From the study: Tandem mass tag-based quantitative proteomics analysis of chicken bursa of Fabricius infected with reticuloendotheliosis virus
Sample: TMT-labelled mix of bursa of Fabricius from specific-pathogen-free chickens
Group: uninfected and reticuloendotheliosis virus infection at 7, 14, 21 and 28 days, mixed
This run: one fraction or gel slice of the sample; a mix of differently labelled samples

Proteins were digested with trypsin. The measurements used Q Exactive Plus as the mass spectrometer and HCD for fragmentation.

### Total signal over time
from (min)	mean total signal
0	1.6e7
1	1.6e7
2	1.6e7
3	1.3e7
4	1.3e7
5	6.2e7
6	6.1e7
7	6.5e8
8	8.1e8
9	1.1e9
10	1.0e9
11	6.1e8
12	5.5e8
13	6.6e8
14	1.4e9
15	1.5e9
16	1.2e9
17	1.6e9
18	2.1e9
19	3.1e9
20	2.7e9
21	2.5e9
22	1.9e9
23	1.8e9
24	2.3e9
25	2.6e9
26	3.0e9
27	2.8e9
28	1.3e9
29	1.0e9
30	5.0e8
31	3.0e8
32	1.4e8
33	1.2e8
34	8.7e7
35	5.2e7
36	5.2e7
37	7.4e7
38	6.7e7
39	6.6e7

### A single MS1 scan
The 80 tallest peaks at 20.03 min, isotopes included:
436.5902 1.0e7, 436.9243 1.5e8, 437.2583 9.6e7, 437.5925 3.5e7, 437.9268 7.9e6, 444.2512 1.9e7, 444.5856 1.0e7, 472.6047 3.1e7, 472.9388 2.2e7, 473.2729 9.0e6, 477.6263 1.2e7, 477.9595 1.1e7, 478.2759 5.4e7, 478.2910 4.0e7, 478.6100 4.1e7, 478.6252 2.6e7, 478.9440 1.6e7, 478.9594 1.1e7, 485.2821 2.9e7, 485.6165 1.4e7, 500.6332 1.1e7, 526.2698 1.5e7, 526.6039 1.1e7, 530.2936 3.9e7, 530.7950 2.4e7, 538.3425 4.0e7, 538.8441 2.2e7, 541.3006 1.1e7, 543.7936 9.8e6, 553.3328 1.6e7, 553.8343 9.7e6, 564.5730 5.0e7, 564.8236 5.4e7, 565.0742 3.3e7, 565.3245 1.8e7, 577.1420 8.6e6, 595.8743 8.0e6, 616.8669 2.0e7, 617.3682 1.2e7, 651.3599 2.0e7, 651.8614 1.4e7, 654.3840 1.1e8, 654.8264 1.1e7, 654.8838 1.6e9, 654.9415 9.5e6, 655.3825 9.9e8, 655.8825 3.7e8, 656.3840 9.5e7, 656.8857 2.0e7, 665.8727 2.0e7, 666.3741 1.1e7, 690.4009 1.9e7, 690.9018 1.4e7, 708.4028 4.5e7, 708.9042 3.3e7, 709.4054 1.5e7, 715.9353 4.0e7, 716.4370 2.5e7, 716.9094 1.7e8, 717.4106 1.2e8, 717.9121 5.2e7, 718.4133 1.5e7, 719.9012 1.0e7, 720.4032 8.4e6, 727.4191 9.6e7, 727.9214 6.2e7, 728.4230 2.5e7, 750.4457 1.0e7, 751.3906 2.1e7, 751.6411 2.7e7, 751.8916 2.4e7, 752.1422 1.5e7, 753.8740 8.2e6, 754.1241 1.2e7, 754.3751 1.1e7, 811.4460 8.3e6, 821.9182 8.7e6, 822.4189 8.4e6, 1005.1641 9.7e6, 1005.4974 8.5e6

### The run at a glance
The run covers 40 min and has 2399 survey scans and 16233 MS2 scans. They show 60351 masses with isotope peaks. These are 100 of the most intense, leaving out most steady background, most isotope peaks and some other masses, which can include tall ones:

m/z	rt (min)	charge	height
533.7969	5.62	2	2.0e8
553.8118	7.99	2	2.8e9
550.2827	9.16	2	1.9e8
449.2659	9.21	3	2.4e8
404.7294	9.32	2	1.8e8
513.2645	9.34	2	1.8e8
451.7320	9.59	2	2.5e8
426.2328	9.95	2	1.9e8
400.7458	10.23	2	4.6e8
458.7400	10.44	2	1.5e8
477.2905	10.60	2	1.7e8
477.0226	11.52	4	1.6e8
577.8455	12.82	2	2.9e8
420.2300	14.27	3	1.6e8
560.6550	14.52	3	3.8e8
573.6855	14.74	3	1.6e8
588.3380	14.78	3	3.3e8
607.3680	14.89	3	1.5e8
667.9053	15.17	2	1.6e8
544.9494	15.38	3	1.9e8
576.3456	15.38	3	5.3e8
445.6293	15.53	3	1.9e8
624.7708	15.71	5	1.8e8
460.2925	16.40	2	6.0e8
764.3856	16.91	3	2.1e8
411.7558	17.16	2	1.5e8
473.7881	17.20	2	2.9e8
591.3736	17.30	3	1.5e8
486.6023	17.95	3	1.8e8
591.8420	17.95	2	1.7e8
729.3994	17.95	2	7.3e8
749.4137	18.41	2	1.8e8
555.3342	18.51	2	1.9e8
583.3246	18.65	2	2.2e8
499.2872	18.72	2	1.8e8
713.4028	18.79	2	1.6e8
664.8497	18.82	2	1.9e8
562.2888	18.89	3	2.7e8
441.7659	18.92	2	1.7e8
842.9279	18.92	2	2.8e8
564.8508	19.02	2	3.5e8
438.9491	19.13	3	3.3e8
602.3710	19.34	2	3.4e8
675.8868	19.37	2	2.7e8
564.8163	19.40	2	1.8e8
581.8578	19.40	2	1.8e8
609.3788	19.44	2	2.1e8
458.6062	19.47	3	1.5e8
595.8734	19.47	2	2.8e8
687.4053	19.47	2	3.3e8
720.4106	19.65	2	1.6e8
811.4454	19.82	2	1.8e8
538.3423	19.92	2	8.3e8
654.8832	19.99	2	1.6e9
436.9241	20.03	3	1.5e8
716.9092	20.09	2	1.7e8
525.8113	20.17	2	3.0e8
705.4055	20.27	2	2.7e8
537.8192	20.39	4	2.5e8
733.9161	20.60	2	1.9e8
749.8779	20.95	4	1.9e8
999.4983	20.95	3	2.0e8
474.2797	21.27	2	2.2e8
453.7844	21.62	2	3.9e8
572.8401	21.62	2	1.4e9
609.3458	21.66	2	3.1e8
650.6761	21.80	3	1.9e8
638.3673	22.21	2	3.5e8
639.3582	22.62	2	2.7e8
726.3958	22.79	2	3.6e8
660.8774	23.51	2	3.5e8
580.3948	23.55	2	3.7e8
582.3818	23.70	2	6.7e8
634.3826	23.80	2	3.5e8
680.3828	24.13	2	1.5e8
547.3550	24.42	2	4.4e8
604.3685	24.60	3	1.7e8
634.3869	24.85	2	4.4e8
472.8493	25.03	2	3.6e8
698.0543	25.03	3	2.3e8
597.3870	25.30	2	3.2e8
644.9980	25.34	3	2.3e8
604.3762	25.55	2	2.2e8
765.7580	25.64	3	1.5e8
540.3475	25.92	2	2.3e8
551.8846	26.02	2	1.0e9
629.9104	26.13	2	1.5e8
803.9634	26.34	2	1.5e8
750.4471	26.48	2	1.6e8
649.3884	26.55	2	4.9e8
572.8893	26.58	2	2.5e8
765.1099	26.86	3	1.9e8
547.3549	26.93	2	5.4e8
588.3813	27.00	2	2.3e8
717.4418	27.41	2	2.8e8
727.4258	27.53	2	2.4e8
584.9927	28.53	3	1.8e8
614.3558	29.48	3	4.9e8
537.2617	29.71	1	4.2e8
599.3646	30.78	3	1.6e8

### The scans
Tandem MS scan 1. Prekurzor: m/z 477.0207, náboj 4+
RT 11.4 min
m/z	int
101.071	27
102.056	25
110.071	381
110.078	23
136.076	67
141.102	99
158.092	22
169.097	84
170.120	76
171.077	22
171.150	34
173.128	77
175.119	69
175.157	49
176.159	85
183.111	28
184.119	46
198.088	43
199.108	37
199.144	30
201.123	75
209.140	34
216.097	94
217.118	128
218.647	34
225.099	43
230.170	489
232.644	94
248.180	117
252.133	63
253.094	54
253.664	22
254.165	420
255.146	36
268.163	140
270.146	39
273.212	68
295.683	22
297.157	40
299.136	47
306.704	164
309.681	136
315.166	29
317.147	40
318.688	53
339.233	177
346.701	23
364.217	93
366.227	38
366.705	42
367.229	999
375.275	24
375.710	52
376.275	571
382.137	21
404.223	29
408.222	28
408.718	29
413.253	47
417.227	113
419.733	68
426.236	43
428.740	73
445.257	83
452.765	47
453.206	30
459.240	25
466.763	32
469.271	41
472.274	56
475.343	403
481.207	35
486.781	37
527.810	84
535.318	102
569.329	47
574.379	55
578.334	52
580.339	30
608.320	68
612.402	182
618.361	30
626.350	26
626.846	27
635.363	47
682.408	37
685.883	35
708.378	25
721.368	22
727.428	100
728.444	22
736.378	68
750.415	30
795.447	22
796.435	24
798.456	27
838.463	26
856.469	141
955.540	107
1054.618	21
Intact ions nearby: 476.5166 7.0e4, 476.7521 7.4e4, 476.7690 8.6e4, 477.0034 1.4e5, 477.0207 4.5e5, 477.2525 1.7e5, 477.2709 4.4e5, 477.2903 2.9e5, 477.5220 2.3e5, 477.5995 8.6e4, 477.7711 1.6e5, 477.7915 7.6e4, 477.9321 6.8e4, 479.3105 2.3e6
Annotated peaks:
y1 +K[TMT6plex]: 376.275
y2 +V: 475.343
y3 +H: 612.402
y3++: 306.704
y4 +D: 727.428
y4++: 364.217
y5 +E: 856.469
y5++: 428.740
y6 +V: 955.540
y7 +V: 1054.618
y7++: 527.810
y8++ +T: 578.334
y9++ +N: 635.363
y10++ +T: 685.883
b1 +[TMT6plex]-H: 367.229
b1++: 184.119
b2++ +P: 232.644
b3 +A: 535.318
b3++: 268.163
b4++ +T: 318.688
b5 +N: 750.415
b5++: 375.710
b6++ +T: 426.236
y5-H2O: 838.463
y5-H2O++: 419.733
y6-H2O++: 469.271
y8-H2O++: 569.329
y9-H2O++: 626.350
y9-NH3++: 626.846
b4-H2O: 618.361
b4-H2O++: 309.681
b5-H2O++: 366.705
b6-H2O++: 417.227
b7-H2O++: 466.763
a1: 339.233
int PA-CO: 141.102
int PA: 169.097
int VV-CO: 171.150
int TV-CO: 173.128
int TV-H2O: 183.111
int TN-H2O: 198.088
int VV: 199.144
int TV: 201.123
int TN: 216.097
int DH-CO: 225.099
int PAT-H2O: 252.133
int DH: 253.094
int PAT: 270.146
int NTV-H2O: 297.157
int TNT-H2O: 299.136
int NTV: 315.166
int TNT: 317.147
int EDH: 382.137
int VEDH: 481.207
immonium E: 102.056
immonium H: 110.071
intact tag: 230.170
Peptide call: [TMT6plex]-HPATNTVVEDHVK[TMT6plex]
Conf.: high, 99%

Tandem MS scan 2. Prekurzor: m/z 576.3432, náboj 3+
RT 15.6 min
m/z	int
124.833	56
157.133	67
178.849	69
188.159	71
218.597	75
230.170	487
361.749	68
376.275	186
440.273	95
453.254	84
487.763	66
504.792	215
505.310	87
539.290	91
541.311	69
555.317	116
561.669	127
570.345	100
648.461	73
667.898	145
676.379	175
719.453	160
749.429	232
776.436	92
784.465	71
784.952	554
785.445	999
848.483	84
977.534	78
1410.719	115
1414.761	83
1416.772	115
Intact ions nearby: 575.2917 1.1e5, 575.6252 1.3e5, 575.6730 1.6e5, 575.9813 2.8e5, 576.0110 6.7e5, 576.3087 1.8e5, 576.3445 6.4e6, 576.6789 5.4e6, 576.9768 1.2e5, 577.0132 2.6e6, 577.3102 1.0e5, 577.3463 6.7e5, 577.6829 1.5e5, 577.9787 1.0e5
Annotated peaks:
y1 +K[TMT6plex]: 376.275
y2 +E: 505.310
y4 +TI: 719.453
y5 +E: 848.483
y6 +E: 977.534
y7++ +K[TMT6plex]: 667.898
b3++ +[TMT6plex]-YK[TMT6plex]E: 440.273
b4++ +E: 504.792
b5++ +T: 555.317
b7++ +IE: 676.379
prec-H2O+++: 570.345
intact tag: 230.170
Peptide call: [TMT6plex]-YK[TMT6plex]EETIEK[TMT6plex]
Conf.: high, 99%

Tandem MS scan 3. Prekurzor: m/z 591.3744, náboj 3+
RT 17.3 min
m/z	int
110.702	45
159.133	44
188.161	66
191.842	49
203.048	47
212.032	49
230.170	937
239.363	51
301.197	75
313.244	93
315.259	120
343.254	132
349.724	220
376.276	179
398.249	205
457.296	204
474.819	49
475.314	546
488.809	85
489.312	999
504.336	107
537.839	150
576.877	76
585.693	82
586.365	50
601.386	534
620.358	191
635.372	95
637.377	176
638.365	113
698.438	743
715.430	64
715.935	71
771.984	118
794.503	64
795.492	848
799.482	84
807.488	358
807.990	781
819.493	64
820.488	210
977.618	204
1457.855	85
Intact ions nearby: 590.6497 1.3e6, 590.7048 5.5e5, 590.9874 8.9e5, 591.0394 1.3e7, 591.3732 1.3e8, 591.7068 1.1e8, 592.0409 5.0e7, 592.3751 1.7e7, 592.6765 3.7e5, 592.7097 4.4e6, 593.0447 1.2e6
Annotated peaks:
y1 +K[TMT6plex]: 376.276
y2 +Q: 504.336
y3 +P: 601.386
y3++: 301.197
y4 +P: 698.438
y4++: 349.724
y5 +P: 795.492
y5++: 398.249
y6++ +K[TMT6plex]: 576.877
y8++ +NY: 715.430
b1 +[TMT6plex]-L: 343.254
b2 +N: 457.296
b3 +Y: 620.358
b4 +K[TMT6plex]: 977.618
b4++: 489.312
b5++ +P: 537.839
b6++ +P: 586.365
a1: 315.259
prec-NH3+++: 585.693
int NYK[TMT6plex]: 635.372
intact tag: 230.170
y8++ M+1: 715.935
Peptide call: [TMT6plex]-LNYK[TMT6plex]PPPQK[TMT6plex]
Conf.: high, 99%

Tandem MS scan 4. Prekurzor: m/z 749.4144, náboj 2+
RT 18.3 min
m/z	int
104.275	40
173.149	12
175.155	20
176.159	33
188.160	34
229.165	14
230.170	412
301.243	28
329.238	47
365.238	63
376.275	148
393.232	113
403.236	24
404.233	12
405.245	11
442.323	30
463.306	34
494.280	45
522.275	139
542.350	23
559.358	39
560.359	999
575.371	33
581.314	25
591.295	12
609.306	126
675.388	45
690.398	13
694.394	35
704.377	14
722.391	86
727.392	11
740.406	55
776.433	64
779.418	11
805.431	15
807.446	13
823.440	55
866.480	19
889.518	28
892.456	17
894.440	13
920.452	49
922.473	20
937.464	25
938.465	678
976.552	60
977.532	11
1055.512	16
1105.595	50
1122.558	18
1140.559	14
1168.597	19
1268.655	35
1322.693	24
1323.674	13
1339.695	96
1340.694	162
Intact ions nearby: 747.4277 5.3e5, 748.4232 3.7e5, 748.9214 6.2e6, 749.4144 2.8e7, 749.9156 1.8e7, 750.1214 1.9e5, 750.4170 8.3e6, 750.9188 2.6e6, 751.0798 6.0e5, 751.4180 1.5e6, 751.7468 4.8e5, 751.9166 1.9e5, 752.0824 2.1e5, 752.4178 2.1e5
Annotated peaks:
y1 +K[TMT6plex]: 376.275
y2 +S: 463.306
y3 +P: 560.359
y4 +D: 675.388
y5 +T: 776.433
y6 +L: 889.518
y7 +S: 976.552
y8 +E: 1105.595
b1 +[TMT6plex]-Y: 393.232
b2 +E: 522.275
b3 +S: 609.306
b4 +L: 722.391
b5 +T: 823.440
b6 +D: 938.465
b8 +PS: 1122.558
y3-H2O: 542.350
b3-H2O: 591.295
b4-H2O: 704.377
b5-H2O: 805.431
b6-H2O: 920.452
a1: 365.238
a2: 494.280
a3: 581.314
a4: 694.394
prec-H2O++: 740.406
intact tag: 230.170
Peptide call: [TMT6plex]-YESLTDPSK[TMT6plex]
Conf.: high, 99%

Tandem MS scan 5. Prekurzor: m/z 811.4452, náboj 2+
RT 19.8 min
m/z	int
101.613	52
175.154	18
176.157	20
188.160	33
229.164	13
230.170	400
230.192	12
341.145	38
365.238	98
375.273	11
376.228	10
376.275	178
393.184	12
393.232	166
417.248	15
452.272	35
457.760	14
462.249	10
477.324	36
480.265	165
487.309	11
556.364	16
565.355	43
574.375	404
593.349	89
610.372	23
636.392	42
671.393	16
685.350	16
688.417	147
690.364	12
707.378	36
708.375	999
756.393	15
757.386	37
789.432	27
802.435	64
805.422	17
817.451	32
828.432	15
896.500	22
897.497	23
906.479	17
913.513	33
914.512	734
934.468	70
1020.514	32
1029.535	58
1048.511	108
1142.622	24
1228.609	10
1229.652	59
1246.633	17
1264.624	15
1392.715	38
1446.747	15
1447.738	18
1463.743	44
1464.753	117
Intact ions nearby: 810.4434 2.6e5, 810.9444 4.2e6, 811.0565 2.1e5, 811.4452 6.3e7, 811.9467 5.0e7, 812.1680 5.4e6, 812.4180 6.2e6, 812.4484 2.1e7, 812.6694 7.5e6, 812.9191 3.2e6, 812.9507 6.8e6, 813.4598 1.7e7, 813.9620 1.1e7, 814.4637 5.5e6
Annotated peaks:
y1 +K[TMT6plex]: 376.275
y2 +T: 477.324
y3 +P: 574.375
y4 +N: 688.417
y6 +PE: 914.512
y6++: 457.760
y7 +D: 1029.535
y8 +L: 1142.622
y9 +S: 1229.652
b1 +[TMT6plex]-Y: 393.232
b2 +S: 480.265
b3 +L: 593.349
b4 +D: 708.375
b5 +P: 805.422
b6 +E: 934.468
b7 +N: 1048.511
y3-H2O: 556.364
y4-NH3: 671.393
y6-H2O: 896.500
b2-H2O: 462.249
b4-H2O: 690.364
b9-H2O: 1228.609
a1: 365.238
a2: 452.272
a3: 565.355
a6: 906.479
a7: 1020.514
prec-H2O++: 802.435
int PEN: 341.145
intact tag: 230.170
y6-H2O M+1: 897.497
Peptide call: [TMT6plex]-YSLDPENPTK[TMT6plex]
Conf.: high, 99%

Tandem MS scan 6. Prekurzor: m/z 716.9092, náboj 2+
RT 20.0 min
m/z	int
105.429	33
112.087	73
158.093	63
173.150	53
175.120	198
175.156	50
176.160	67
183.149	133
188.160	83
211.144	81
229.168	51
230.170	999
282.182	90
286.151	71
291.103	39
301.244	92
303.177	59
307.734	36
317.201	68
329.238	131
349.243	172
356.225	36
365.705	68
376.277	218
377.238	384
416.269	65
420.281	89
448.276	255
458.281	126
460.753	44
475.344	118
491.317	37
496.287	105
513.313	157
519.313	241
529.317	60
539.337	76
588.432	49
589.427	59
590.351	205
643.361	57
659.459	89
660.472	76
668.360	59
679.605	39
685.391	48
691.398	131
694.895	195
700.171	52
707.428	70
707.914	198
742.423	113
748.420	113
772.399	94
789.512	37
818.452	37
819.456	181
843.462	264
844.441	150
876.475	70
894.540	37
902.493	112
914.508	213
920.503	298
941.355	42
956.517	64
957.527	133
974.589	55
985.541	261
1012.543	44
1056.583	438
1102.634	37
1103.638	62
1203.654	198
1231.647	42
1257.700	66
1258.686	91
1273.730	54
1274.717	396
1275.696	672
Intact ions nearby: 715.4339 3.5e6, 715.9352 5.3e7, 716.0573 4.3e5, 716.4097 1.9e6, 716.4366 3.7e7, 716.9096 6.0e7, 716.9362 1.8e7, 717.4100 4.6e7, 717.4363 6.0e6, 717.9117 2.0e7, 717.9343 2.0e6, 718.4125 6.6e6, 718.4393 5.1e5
Annotated peaks:
y1 +R: 175.120
y3 +AG: 303.177
y5 +PI: 513.313
y7 +AT: 685.391
y8 +G: 742.423
y9 +T: 843.462
y10 +A: 914.508
y11 +A: 985.541
y12 +A: 1056.583
b1 +[TMT6plex]-F: 377.238
b2 +A: 448.276
b3 +A: 519.313
b4 +A: 590.351
b5 +T: 691.398
b6 +G: 748.420
b7 +A: 819.456
b8 +T: 920.503
b12: 1258.686
y1-NH3: 158.093
y3-NH3: 286.151
y5-NH3: 496.287
b8-H2O: 902.493
a1: 349.243
a2: 420.281
a3: 491.317
prec-H2O++: 707.914
int PI-CO: 183.149
int PI: 211.144
int PIA: 282.182
immonium R-NH3: 112.087
intact tag: 230.170
Peptide call: [TMT6plex]-FAAATGATPIAGR
Conf.: high, 99%
Likely interfering peptide: [TMT6plex]-VEANEALVK[TMT6plex] (2+), giving y1 376.277, b2 458.281, y2 475.344, b3 529.317, y3 588.432, b4 643.361, b5 772.399, y8 1102.634

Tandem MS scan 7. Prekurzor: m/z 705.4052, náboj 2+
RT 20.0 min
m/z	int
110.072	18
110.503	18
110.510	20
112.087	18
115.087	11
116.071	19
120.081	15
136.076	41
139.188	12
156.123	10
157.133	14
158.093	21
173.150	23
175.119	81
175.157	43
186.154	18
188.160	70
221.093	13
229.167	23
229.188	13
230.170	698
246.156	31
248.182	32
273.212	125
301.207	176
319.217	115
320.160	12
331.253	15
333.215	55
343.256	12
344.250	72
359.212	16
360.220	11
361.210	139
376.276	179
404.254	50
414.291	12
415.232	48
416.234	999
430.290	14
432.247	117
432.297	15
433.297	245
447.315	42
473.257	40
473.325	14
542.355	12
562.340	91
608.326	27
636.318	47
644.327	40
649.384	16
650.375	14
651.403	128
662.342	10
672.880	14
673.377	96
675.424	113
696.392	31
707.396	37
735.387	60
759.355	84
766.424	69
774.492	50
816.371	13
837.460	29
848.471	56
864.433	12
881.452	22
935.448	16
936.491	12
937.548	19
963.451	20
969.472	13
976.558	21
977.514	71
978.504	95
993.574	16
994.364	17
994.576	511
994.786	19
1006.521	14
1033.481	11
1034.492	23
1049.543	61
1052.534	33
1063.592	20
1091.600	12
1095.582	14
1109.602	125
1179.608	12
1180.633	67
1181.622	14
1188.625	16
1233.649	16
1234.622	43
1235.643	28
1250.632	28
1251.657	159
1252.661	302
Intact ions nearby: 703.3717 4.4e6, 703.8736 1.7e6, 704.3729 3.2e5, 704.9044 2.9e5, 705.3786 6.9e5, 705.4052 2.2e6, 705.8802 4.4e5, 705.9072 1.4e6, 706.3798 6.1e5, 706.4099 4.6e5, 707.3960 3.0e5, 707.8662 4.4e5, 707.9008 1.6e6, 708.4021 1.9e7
Annotated peaks:
y1 +K[TMT6plex]: 376.276
y2 +G: 433.297
y3 +E: 562.340
y4 +L: 675.424
y5 +V: 774.492
y6 +Y: 937.548
y7 +G: 994.576
y8 +D: 1109.602
b1 +[TMT6plex]-A: 301.207
b2 +D: 416.234
b3 +G: 473.257
b4 +Y: 636.318
b5 +V: 735.387
b6 +L: 848.471
b7 +E: 977.514
y7-H2O: 976.558
y8-H2O: 1091.600
a1: 273.212
a4: 608.326
a5: 707.396
int GY: 221.093
int GYV: 320.160
immonium Y: 136.076
intact tag: 230.170
Peptide call: [TMT6plex]-ADGYVLEGK[TMT6plex]
Conf.: high, 99%

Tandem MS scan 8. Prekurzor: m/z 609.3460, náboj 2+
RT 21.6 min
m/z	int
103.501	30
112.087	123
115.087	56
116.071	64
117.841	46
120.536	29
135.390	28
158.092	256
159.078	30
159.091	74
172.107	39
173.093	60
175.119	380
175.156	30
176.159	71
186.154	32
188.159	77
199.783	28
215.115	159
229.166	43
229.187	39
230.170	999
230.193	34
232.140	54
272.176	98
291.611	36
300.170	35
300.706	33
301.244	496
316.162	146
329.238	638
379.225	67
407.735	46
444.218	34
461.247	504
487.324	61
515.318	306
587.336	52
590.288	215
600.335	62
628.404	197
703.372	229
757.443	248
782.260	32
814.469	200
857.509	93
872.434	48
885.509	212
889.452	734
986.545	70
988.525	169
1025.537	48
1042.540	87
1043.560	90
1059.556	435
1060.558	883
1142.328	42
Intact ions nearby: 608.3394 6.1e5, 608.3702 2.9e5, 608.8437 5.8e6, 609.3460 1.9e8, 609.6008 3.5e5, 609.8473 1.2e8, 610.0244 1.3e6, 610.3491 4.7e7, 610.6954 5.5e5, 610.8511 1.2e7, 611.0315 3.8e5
Annotated peaks:
y1 +R: 175.119
y2 +G: 232.140
y5 +GAT: 461.247
y6 +E: 590.288
y7 +I: 703.372
y8 +W: 889.452
b1 +[TMT6plex]-V: 329.238
b2 +W: 515.318
b3 +I: 628.404
b4 +E: 757.443
b5 +G: 814.469
b6 +A: 885.509
b7 +T: 986.545
b8 +G: 1043.560
y1-NH3: 158.092
y2-NH3: 215.115
y3-NH3: 316.162
y5-NH3: 444.218
y8-NH3: 872.434
a1: 301.244
a2: 487.324
a6: 857.509
prec-H2O++: 600.335
int TG: 159.078
int AT: 173.093
int WI-CO: 272.176
int WI: 300.170
immonium R-NH3: 112.087
immonium W: 159.091
intact tag: 230.170
Peptide call: [TMT6plex]-VWIEGATGR
Conf.: high, 99%

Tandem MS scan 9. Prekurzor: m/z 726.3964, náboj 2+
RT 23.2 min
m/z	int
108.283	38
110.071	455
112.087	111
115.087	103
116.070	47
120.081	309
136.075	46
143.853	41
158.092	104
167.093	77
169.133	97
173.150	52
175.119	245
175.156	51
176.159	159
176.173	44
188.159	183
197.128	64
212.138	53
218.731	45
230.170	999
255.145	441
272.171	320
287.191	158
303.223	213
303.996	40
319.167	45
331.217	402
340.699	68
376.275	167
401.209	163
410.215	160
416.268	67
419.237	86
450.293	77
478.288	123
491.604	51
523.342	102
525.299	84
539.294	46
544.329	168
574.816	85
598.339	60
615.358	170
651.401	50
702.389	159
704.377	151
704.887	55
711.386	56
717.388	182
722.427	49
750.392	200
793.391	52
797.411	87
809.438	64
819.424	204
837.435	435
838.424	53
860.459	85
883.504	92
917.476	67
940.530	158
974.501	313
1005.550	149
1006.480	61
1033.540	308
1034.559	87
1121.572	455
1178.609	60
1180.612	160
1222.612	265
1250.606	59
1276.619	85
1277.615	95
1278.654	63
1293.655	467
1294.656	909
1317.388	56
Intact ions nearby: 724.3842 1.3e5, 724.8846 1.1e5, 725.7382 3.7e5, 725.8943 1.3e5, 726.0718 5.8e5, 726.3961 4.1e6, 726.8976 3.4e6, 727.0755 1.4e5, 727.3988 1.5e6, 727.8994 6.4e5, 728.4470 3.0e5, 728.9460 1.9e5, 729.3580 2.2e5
Annotated peaks:
y1 +R: 175.119
y2 +P: 272.171
y3 +F: 419.237
y5 +PV: 615.358
y6 +S: 702.389
y8 +GT: 860.459
y9 +G: 917.476
y10 +G: 974.501
y11 +F: 1121.572
b1 +[TMT6plex]-T: 331.217
b2 +F: 478.288
b6: 750.392
b7 +S: 837.435
b9 +PV: 1033.540
b10 +F: 1180.612
y1-NH3: 158.092
y2-NH3: 255.145
y5-NH3: 598.339
b7-H2O: 819.424
a1: 303.223
a2: 450.293
a9: 1005.550
prec-H2O++: 717.388
int PV-CO: 169.133
int PV: 197.128
immonium R-NH3: 112.087
immonium F: 120.081
intact tag: 230.170
Peptide call: [TMT6plex]-TFGGGTSPVFPR
Conf.: high, 99%

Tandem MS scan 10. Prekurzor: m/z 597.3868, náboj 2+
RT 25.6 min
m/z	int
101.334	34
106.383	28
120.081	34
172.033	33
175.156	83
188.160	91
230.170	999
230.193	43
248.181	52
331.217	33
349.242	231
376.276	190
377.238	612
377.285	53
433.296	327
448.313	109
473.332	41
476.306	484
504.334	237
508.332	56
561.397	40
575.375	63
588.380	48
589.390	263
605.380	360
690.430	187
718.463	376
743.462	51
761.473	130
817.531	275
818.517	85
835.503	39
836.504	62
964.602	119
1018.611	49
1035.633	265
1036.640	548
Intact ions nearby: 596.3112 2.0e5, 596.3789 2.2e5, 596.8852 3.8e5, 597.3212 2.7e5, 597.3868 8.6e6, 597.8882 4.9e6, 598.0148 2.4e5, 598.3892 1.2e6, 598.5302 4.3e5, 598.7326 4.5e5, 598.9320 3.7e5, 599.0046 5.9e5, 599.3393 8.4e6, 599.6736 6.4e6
Annotated peaks:
y1 +K[TMT6plex]: 376.276
y2 +G: 433.296
y3 +A: 504.334
y4 +T: 605.380
y5 +L: 718.463
y6 +V: 817.531
b1 +[TMT6plex]-F: 377.238
b2 +V: 476.306
b3 +L: 589.390
b5 +TA: 761.473
b5-H2O: 743.462
a1: 349.242
a2: 448.313
a3: 561.397
prec-H2O++: 588.380
immonium F: 120.081
intact tag: 230.170
Peptide call: [TMT6plex]-FVLTAGK[TMT6plex]
Conf.: high, 99%

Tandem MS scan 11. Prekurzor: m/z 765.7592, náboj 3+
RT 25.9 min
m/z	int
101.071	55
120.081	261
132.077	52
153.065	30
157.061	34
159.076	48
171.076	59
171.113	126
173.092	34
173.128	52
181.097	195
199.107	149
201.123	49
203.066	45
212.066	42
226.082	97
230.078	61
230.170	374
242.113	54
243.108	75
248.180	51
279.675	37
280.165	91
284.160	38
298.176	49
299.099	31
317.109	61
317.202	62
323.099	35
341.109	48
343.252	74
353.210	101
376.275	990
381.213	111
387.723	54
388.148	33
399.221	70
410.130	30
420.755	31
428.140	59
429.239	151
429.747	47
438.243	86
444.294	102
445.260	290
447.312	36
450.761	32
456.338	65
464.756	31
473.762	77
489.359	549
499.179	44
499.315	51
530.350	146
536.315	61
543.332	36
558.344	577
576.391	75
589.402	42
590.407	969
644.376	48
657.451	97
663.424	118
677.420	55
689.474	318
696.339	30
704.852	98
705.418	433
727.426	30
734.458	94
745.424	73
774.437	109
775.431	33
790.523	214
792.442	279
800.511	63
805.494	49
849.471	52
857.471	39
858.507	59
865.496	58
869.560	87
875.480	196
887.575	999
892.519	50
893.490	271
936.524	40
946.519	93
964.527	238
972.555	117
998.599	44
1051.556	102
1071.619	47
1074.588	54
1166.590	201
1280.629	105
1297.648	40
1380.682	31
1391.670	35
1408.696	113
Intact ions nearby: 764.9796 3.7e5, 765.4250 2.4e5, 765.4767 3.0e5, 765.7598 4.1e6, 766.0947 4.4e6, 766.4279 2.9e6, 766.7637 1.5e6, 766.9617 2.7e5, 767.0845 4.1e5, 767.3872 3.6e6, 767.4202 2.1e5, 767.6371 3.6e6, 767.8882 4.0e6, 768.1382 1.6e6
Annotated peaks:
y1 +K[TMT6plex]: 376.275
y2 +I: 489.359
y3 +T: 590.407
y4 +V: 689.474
y5 +T: 790.523
y6 +P: 887.575
y6++: 444.294
b1 +[TMT6plex]-S: 317.202
b2 +Q: 445.260
b3 +I: 558.344
b4 +F: 705.418
b5 +S: 792.442
b6 +T: 893.490
b7 +A: 964.527
b8 +S: 1051.556
b9 +D: 1166.590
b10 +N: 1280.629
b11 +Q: 1408.696
y6-H2O: 869.560
y7-NH3: 998.599
y7-H2O++: 499.315
b5-H2O: 774.437
b6-H2O: 875.480
b7-H2O: 946.519
b11-NH3: 1391.670
a3: 530.350
a4: 677.420
a6: 865.496
int AS: 159.076
int PT-CO: 171.113
int TA: 173.092
int TV-CO: 173.128
int PT-H2O: 181.097
int PT: 199.107
int TV: 201.123
int SD: 203.066
int DN: 230.078
int NQ: 243.108
int PTV-H2O: 280.165
int PTV: 298.176
int SDN-H2O: 299.099
int SDN: 317.109
int ASDN: 388.148
int PTVT: 399.221
immonium Q: 101.071
immonium F: 120.081
intact tag: 230.170
Peptide call: [TMT6plex]-SQIFSTASDNQPTVTIK[TMT6plex]
Conf.: high, 99%

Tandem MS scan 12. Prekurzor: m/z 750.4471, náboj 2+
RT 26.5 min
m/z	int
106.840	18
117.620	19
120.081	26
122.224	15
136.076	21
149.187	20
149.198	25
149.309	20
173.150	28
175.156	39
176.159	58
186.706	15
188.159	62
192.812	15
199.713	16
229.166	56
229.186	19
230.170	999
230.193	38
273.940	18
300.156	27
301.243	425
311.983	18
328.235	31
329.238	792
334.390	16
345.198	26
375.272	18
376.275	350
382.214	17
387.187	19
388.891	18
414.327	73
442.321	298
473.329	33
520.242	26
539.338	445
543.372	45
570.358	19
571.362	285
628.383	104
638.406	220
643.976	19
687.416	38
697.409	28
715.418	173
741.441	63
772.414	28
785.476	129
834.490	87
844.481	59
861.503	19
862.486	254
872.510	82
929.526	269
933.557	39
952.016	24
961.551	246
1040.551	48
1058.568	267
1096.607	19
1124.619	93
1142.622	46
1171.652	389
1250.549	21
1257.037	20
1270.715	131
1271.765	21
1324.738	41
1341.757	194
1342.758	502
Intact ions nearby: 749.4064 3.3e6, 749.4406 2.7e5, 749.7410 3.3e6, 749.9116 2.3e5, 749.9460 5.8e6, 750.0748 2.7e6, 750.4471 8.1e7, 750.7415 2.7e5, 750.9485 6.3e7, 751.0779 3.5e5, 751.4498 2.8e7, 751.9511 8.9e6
Annotated peaks:
y1 +K[TMT6plex]: 376.275
y2 +Y: 539.338
y3 +V: 638.406
y4 +F: 785.476
y5 +S: 872.510
y6 +G: 929.526
y7 +E: 1058.568
y8 +I: 1171.652
b1 +[TMT6plex]-V: 329.238
b2 +I: 442.321
b3 +E: 571.362
b4 +G: 628.383
b5 +S: 715.418
b6 +F: 862.486
b7 +V: 961.551
b8 +Y: 1124.619
y7-H2O: 1040.551
b5-H2O: 697.409
b6-H2O: 844.481
a1: 301.243
a2: 414.327
a3: 543.372
a6: 834.490
a7: 933.557
prec-H2O++: 741.441
int IEG: 300.156
int IEGS: 387.187
immonium F: 120.081
immonium Y: 136.076
intact tag: 230.170
Peptide call: [TMT6plex]-VIEGSFVYK[TMT6plex]
Conf.: high, 99%

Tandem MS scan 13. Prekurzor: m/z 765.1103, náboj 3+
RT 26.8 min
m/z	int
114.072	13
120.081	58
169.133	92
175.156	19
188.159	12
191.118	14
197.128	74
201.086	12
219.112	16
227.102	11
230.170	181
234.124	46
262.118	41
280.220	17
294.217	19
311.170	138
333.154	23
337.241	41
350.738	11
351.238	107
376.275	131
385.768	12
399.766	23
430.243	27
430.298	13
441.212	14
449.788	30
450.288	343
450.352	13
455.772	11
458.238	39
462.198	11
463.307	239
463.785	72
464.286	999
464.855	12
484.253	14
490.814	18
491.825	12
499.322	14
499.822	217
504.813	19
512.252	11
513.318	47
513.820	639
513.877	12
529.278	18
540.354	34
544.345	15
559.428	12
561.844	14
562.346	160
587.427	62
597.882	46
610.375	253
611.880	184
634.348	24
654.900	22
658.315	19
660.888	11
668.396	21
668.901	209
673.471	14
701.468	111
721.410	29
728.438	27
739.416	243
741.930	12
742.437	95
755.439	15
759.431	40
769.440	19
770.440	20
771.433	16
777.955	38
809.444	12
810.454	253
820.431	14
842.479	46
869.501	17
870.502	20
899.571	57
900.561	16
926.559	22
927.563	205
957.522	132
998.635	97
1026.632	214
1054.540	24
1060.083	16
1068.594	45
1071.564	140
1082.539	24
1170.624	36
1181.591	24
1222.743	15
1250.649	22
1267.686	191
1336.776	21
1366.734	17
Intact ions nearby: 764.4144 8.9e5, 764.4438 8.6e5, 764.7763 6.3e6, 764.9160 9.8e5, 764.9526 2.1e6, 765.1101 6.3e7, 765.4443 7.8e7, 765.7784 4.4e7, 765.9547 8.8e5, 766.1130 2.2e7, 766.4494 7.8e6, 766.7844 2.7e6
Annotated peaks:
y1 +K[TMT6plex]: 376.275
y2 +S: 463.307
y3 +F: 610.375
y4 +E: 739.416
y5 +A: 810.454
y6 +F: 957.522
y7 +N: 1071.564
y8 +V: 1170.624
y9 +P: 1267.686
y9++: 634.348
b1 +[TMT6plex]-K[TMT6plex]: 587.427
b1++: 294.217
b2 +N: 701.468
b2++: 351.238
b3++ +P: 399.766
b4 +E: 927.563
b4++: 464.286
b5 +V: 1026.632
b5++: 513.820
b6++ +P: 562.346
b7 +V: 1222.743
b7++: 611.880
b8++ +N: 668.901
b9++ +F: 742.437
b10++ +A: 777.955
b11++ +E: 842.479
y4-H2O: 721.410
y7-NH3: 1054.540
y9-NH3: 1250.649
b4-NH3++: 455.772
b5-H2O++: 504.813
b10-NH3++: 769.440
a1: 559.428
a2: 673.471
a4: 899.571
a5: 998.635
prec-NH3+++: 759.431
int VP-CO: 169.133
int FA-CO: 191.118
int VP: 197.128
int AE: 201.086
int FA: 219.112
int PE: 227.102
int NF-CO: 234.124
int NF: 262.118
int PVN: 311.170
int NFA: 333.154
int PVNF: 458.238
int NFAE: 462.198
int PVNFA: 529.278
int PVNFAE: 658.315
immonium F: 120.081
intact tag: 230.170
Peptide call: [TMT6plex]-K[TMT6plex]NPEVPVNFAEFSK[TMT6plex]
Conf.: high, 99%

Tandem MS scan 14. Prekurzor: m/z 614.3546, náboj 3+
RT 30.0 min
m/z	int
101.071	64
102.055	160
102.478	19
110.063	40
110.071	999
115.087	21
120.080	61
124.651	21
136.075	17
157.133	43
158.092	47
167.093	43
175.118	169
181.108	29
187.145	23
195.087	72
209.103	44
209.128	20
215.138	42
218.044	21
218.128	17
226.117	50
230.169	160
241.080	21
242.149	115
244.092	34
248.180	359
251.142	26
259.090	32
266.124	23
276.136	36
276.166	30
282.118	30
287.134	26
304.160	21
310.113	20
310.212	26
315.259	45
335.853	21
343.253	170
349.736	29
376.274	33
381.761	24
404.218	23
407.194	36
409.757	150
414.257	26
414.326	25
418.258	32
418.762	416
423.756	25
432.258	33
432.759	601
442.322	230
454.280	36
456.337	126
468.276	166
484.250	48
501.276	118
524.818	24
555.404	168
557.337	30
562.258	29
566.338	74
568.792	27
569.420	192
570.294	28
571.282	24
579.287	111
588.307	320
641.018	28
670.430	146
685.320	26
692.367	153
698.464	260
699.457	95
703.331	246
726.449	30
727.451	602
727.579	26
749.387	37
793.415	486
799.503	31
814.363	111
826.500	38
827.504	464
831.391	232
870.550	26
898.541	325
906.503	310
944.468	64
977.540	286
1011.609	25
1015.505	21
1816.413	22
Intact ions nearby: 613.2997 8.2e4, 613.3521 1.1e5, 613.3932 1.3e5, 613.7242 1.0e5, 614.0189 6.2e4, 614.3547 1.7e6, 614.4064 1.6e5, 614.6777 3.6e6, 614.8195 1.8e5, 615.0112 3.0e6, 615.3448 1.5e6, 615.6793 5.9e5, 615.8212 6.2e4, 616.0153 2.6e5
Annotated peaks:
y1 +R: 175.118
y2 +E: 304.160
y4 +FQ: 579.287
y5 +I: 692.367
y6 +T: 793.415
y7 +I: 906.503
y8 +A: 977.540
b1 +[TMT6plex]-L: 343.253
b2 +V: 442.322
b3 +I: 555.404
b4 +N[Deamidated]: 670.430
b5 +G: 727.451
b6++ +H: 432.759
b7++ +A: 468.276
b8++ +I: 524.818
y1-NH3: 158.092
y2-NH3: 287.134
y4-NH3: 562.258
b6-H2O++: 423.756
b9-H2O++: 566.338
a1: 315.259
a2: 414.326
a5: 699.457
int GH-CO: 167.093
int HA-CO: 181.108
int IT-CO: 187.145
int GH: 195.087
int HA: 209.103
int IT: 215.138
int GHA: 266.124
int N[Deamidated]GH: 310.113
immonium Q: 101.071
immonium E: 102.055
immonium H: 110.071
immonium F: 120.080
intact tag: 230.169
Peptide call: [TMT6plex]-LVIN[Deamidated]GHAITIFQER
Conf.: high, 99%

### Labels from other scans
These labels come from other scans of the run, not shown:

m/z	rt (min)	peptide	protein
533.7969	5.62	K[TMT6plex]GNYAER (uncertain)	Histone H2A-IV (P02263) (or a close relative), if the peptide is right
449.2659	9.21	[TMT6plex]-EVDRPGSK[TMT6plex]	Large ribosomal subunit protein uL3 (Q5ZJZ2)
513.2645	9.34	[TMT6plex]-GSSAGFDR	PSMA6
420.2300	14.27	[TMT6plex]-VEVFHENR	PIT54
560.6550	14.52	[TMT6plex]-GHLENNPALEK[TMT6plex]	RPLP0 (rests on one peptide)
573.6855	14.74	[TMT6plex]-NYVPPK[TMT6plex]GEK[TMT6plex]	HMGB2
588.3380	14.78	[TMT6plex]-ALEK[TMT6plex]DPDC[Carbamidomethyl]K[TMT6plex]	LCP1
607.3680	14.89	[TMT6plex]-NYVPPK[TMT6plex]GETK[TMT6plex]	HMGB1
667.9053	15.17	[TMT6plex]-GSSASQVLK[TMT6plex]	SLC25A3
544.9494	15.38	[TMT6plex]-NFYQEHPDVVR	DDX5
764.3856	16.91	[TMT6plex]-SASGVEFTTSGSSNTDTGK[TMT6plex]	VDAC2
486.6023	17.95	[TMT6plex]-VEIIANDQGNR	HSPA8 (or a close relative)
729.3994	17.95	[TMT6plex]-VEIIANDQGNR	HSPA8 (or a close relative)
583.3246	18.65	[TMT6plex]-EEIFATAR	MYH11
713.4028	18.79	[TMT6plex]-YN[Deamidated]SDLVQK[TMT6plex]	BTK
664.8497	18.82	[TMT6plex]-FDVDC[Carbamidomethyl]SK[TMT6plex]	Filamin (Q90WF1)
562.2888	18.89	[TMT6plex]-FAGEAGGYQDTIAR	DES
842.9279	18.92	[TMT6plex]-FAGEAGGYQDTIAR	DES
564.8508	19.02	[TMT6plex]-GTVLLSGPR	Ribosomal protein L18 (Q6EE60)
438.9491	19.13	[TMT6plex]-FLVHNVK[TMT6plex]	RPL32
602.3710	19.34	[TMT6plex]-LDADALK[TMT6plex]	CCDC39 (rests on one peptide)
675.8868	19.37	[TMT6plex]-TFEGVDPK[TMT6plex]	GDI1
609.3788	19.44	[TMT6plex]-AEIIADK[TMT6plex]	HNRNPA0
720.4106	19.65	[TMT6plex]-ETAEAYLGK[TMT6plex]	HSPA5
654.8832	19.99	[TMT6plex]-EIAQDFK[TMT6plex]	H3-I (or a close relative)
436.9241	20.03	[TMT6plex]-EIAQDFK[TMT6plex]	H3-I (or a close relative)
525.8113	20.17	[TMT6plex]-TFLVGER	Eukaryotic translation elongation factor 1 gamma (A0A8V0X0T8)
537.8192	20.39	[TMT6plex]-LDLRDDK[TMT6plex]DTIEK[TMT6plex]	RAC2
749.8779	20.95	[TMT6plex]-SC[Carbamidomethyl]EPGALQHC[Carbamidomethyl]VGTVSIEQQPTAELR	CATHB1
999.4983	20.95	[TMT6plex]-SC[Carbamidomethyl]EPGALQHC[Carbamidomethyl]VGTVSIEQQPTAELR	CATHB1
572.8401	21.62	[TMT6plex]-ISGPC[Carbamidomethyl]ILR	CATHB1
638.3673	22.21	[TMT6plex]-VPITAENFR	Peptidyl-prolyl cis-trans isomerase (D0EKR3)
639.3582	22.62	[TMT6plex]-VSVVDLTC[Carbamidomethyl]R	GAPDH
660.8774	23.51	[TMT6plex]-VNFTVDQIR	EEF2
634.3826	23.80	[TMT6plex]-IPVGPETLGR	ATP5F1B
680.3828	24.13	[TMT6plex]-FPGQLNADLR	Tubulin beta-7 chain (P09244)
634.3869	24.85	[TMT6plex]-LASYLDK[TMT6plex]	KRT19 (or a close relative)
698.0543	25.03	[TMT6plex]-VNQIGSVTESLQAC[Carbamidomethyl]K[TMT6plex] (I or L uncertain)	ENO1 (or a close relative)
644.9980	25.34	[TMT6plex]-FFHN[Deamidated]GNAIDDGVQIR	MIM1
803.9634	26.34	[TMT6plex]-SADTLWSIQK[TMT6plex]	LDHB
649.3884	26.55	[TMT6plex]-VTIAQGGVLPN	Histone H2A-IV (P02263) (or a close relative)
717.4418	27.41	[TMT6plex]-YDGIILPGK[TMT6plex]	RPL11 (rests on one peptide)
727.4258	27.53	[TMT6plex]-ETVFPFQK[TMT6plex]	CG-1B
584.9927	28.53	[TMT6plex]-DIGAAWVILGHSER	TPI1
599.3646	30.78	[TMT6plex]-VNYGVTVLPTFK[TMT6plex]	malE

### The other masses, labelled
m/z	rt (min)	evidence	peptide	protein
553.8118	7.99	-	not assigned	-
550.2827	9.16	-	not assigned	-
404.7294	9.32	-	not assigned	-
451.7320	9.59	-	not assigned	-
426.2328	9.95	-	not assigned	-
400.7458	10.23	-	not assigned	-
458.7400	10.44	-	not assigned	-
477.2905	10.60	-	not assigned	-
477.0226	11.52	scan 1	[TMT6plex]-HPATNTVVEDHVK[TMT6plex]	Ig-like domain-containing protein (A0A8V0XLK0)
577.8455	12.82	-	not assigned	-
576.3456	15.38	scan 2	[TMT6plex]-YK[TMT6plex]EETIEK[TMT6plex]	RPL26
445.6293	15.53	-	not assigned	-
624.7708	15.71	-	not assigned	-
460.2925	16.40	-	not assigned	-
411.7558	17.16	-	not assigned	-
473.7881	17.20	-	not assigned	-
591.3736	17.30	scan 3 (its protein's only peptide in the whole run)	[TMT6plex]-LNYK[TMT6plex]PPPQK[TMT6plex]	ARHGDIB (rests on one peptide)
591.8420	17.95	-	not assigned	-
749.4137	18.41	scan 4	[TMT6plex]-YESLTDPSK[TMT6plex]	HSP90AA1 (or a close relative)
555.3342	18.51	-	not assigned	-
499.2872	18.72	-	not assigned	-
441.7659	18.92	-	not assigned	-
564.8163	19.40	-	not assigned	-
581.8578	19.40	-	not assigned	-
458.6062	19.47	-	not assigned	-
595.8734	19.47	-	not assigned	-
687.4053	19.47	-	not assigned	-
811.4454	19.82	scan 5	[TMT6plex]-YSLDPENPTK[TMT6plex]	Large ribosomal subunit protein uL22 (A0A1D5PR40)
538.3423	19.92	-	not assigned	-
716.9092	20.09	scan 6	[TMT6plex]-FAAATGATPIAGR	RPSA
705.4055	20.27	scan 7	[TMT6plex]-ADGYVLEGK[TMT6plex]	RPS8
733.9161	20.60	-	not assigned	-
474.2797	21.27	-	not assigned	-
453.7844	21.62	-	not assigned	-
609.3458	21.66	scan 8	[TMT6plex]-VWIEGATGR	CNN1
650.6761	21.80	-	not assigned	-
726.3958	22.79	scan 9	[TMT6plex]-TFGGGTSPVFPR	DES
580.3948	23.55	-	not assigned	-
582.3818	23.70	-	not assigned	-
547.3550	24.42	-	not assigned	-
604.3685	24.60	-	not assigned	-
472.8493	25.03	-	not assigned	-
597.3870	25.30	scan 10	[TMT6plex]-FVLTAGK[TMT6plex]	Calreticulin (Q6EE32)
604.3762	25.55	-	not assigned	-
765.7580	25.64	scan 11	[TMT6plex]-SQIFSTASDNQPTVTIK[TMT6plex]	HSPA5
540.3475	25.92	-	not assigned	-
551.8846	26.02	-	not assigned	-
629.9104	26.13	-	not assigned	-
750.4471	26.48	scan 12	[TMT6plex]-VIEGSFVYK[TMT6plex]	GDI1
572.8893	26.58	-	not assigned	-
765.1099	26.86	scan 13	[TMT6plex]-K[TMT6plex]NPEVPVNFAEFSK[TMT6plex]	HMGB3
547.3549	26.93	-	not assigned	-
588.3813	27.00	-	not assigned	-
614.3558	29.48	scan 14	[TMT6plex]-LVIN[Deamidated]GHAITIFQER	GAPDH
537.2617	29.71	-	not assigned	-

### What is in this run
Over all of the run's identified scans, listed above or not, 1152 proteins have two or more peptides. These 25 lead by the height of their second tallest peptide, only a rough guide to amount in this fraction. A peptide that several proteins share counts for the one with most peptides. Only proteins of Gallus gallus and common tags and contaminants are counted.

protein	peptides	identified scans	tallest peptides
Desmin (DES, P02542)	7	22	3.6e8 2.8e8 3.7e7
Glyceraldehyde-3-phosphate dehydrogenase (GAPDH, P00356)	4	18	4.9e8 2.7e8 1.1e7
Cathelicidin-B1 (CATHB1, Q5F378)	4	45	1.4e9 2.0e8 2.9e7
Histone H2A-IV (P02263) (or a close relative)	3	11	4.9e8 2.0e8 1.0e6
Large ribosomal subunit protein uL24 (RPL26, P47832)	3	6	5.3e8 2.0e8 5.9e6
Triosephosphate isomerase (TPI1, P00940)	3	13	2.7e8 1.8e8 5.7e7
Rab GDP dissociation inhibitor (GDI1, A0A8V0XWE1)	7	14	2.7e8 1.6e8 4.8e7
Endoplasmic reticulum chaperone BiP (HSPA5, Q90593)	6	11	1.6e8 1.5e8 1.2e8
Filamin (Q90WF1)	16	28	1.9e8 1.4e8 1.4e8
Myosin-11 (MYH11, P10587)	7	12	2.2e8 1.4e8 1.2e8
Heat shock cognate 71 kDa protein (HSPA8, O73885)	7	26	7.3e8 1.3e8 8.2e7
Tubulin beta-7 chain (P09244)	6	19	1.5e8 1.3e8 1.1e8
Keratin, type I cytoskeletal 19 (KRT19, O93256)	7	14	4.4e8 1.3e8 9.4e6
ATP synthase F(1) complex catalytic subunit beta, mitochondrial (ATP5F1B, Q5ZLC5)	5	14	3.5e8 1.3e8 1.7e7
Beta-galactoside-binding lectin (CG-1B, P07583)	4	10	2.4e8 1.3e8 8.1e7
small monomeric GTPase (RAC2, A0A8V0YHK2)	4	10	2.5e8 1.3e8 1.4e7
Lamin-B2 (LMNB2, P14732)	6	9	1.3e8 1.3e8 1.1e7
Fructose-bisphosphate aldolase (ALDOC, A0A8V1AIR0)	5	7	1.4e8 1.3e8 2.8e6
Maltose/maltodextrin-binding periplasmic protein (malE, P0AEX9, Escherichia coli)	7	24	1.6e8 1.2e8 6.8e6
Large ribosomal subunit protein uL3 (RCJMB04_14e22, Q5ZJZ2)	3	5	2.4e8 1.2e8 3.0e7
Heat shock protein HSP 90-alpha (HSP90AA1, P11501)	7	14	1.8e8 9.6e7 9.8e6
Myosin light polypeptide 6 (MYL6, P02607)	3	10	1.3e8 9.5e7 2.3e6
Nucleolin (NCL, P15771)	5	9	1.0e8 9.5e7 3.2e7
Protein-glutamine gamma-glutamyltransferase 2 (TGM2, Q01841)	8	18	1.2e8 9.4e7 5.4e7
Probable ATP-dependent RNA helicase DDX5 (DDX5, A0A3S5ZPN3)	5	14	1.9e8 9.0e7 4.0e7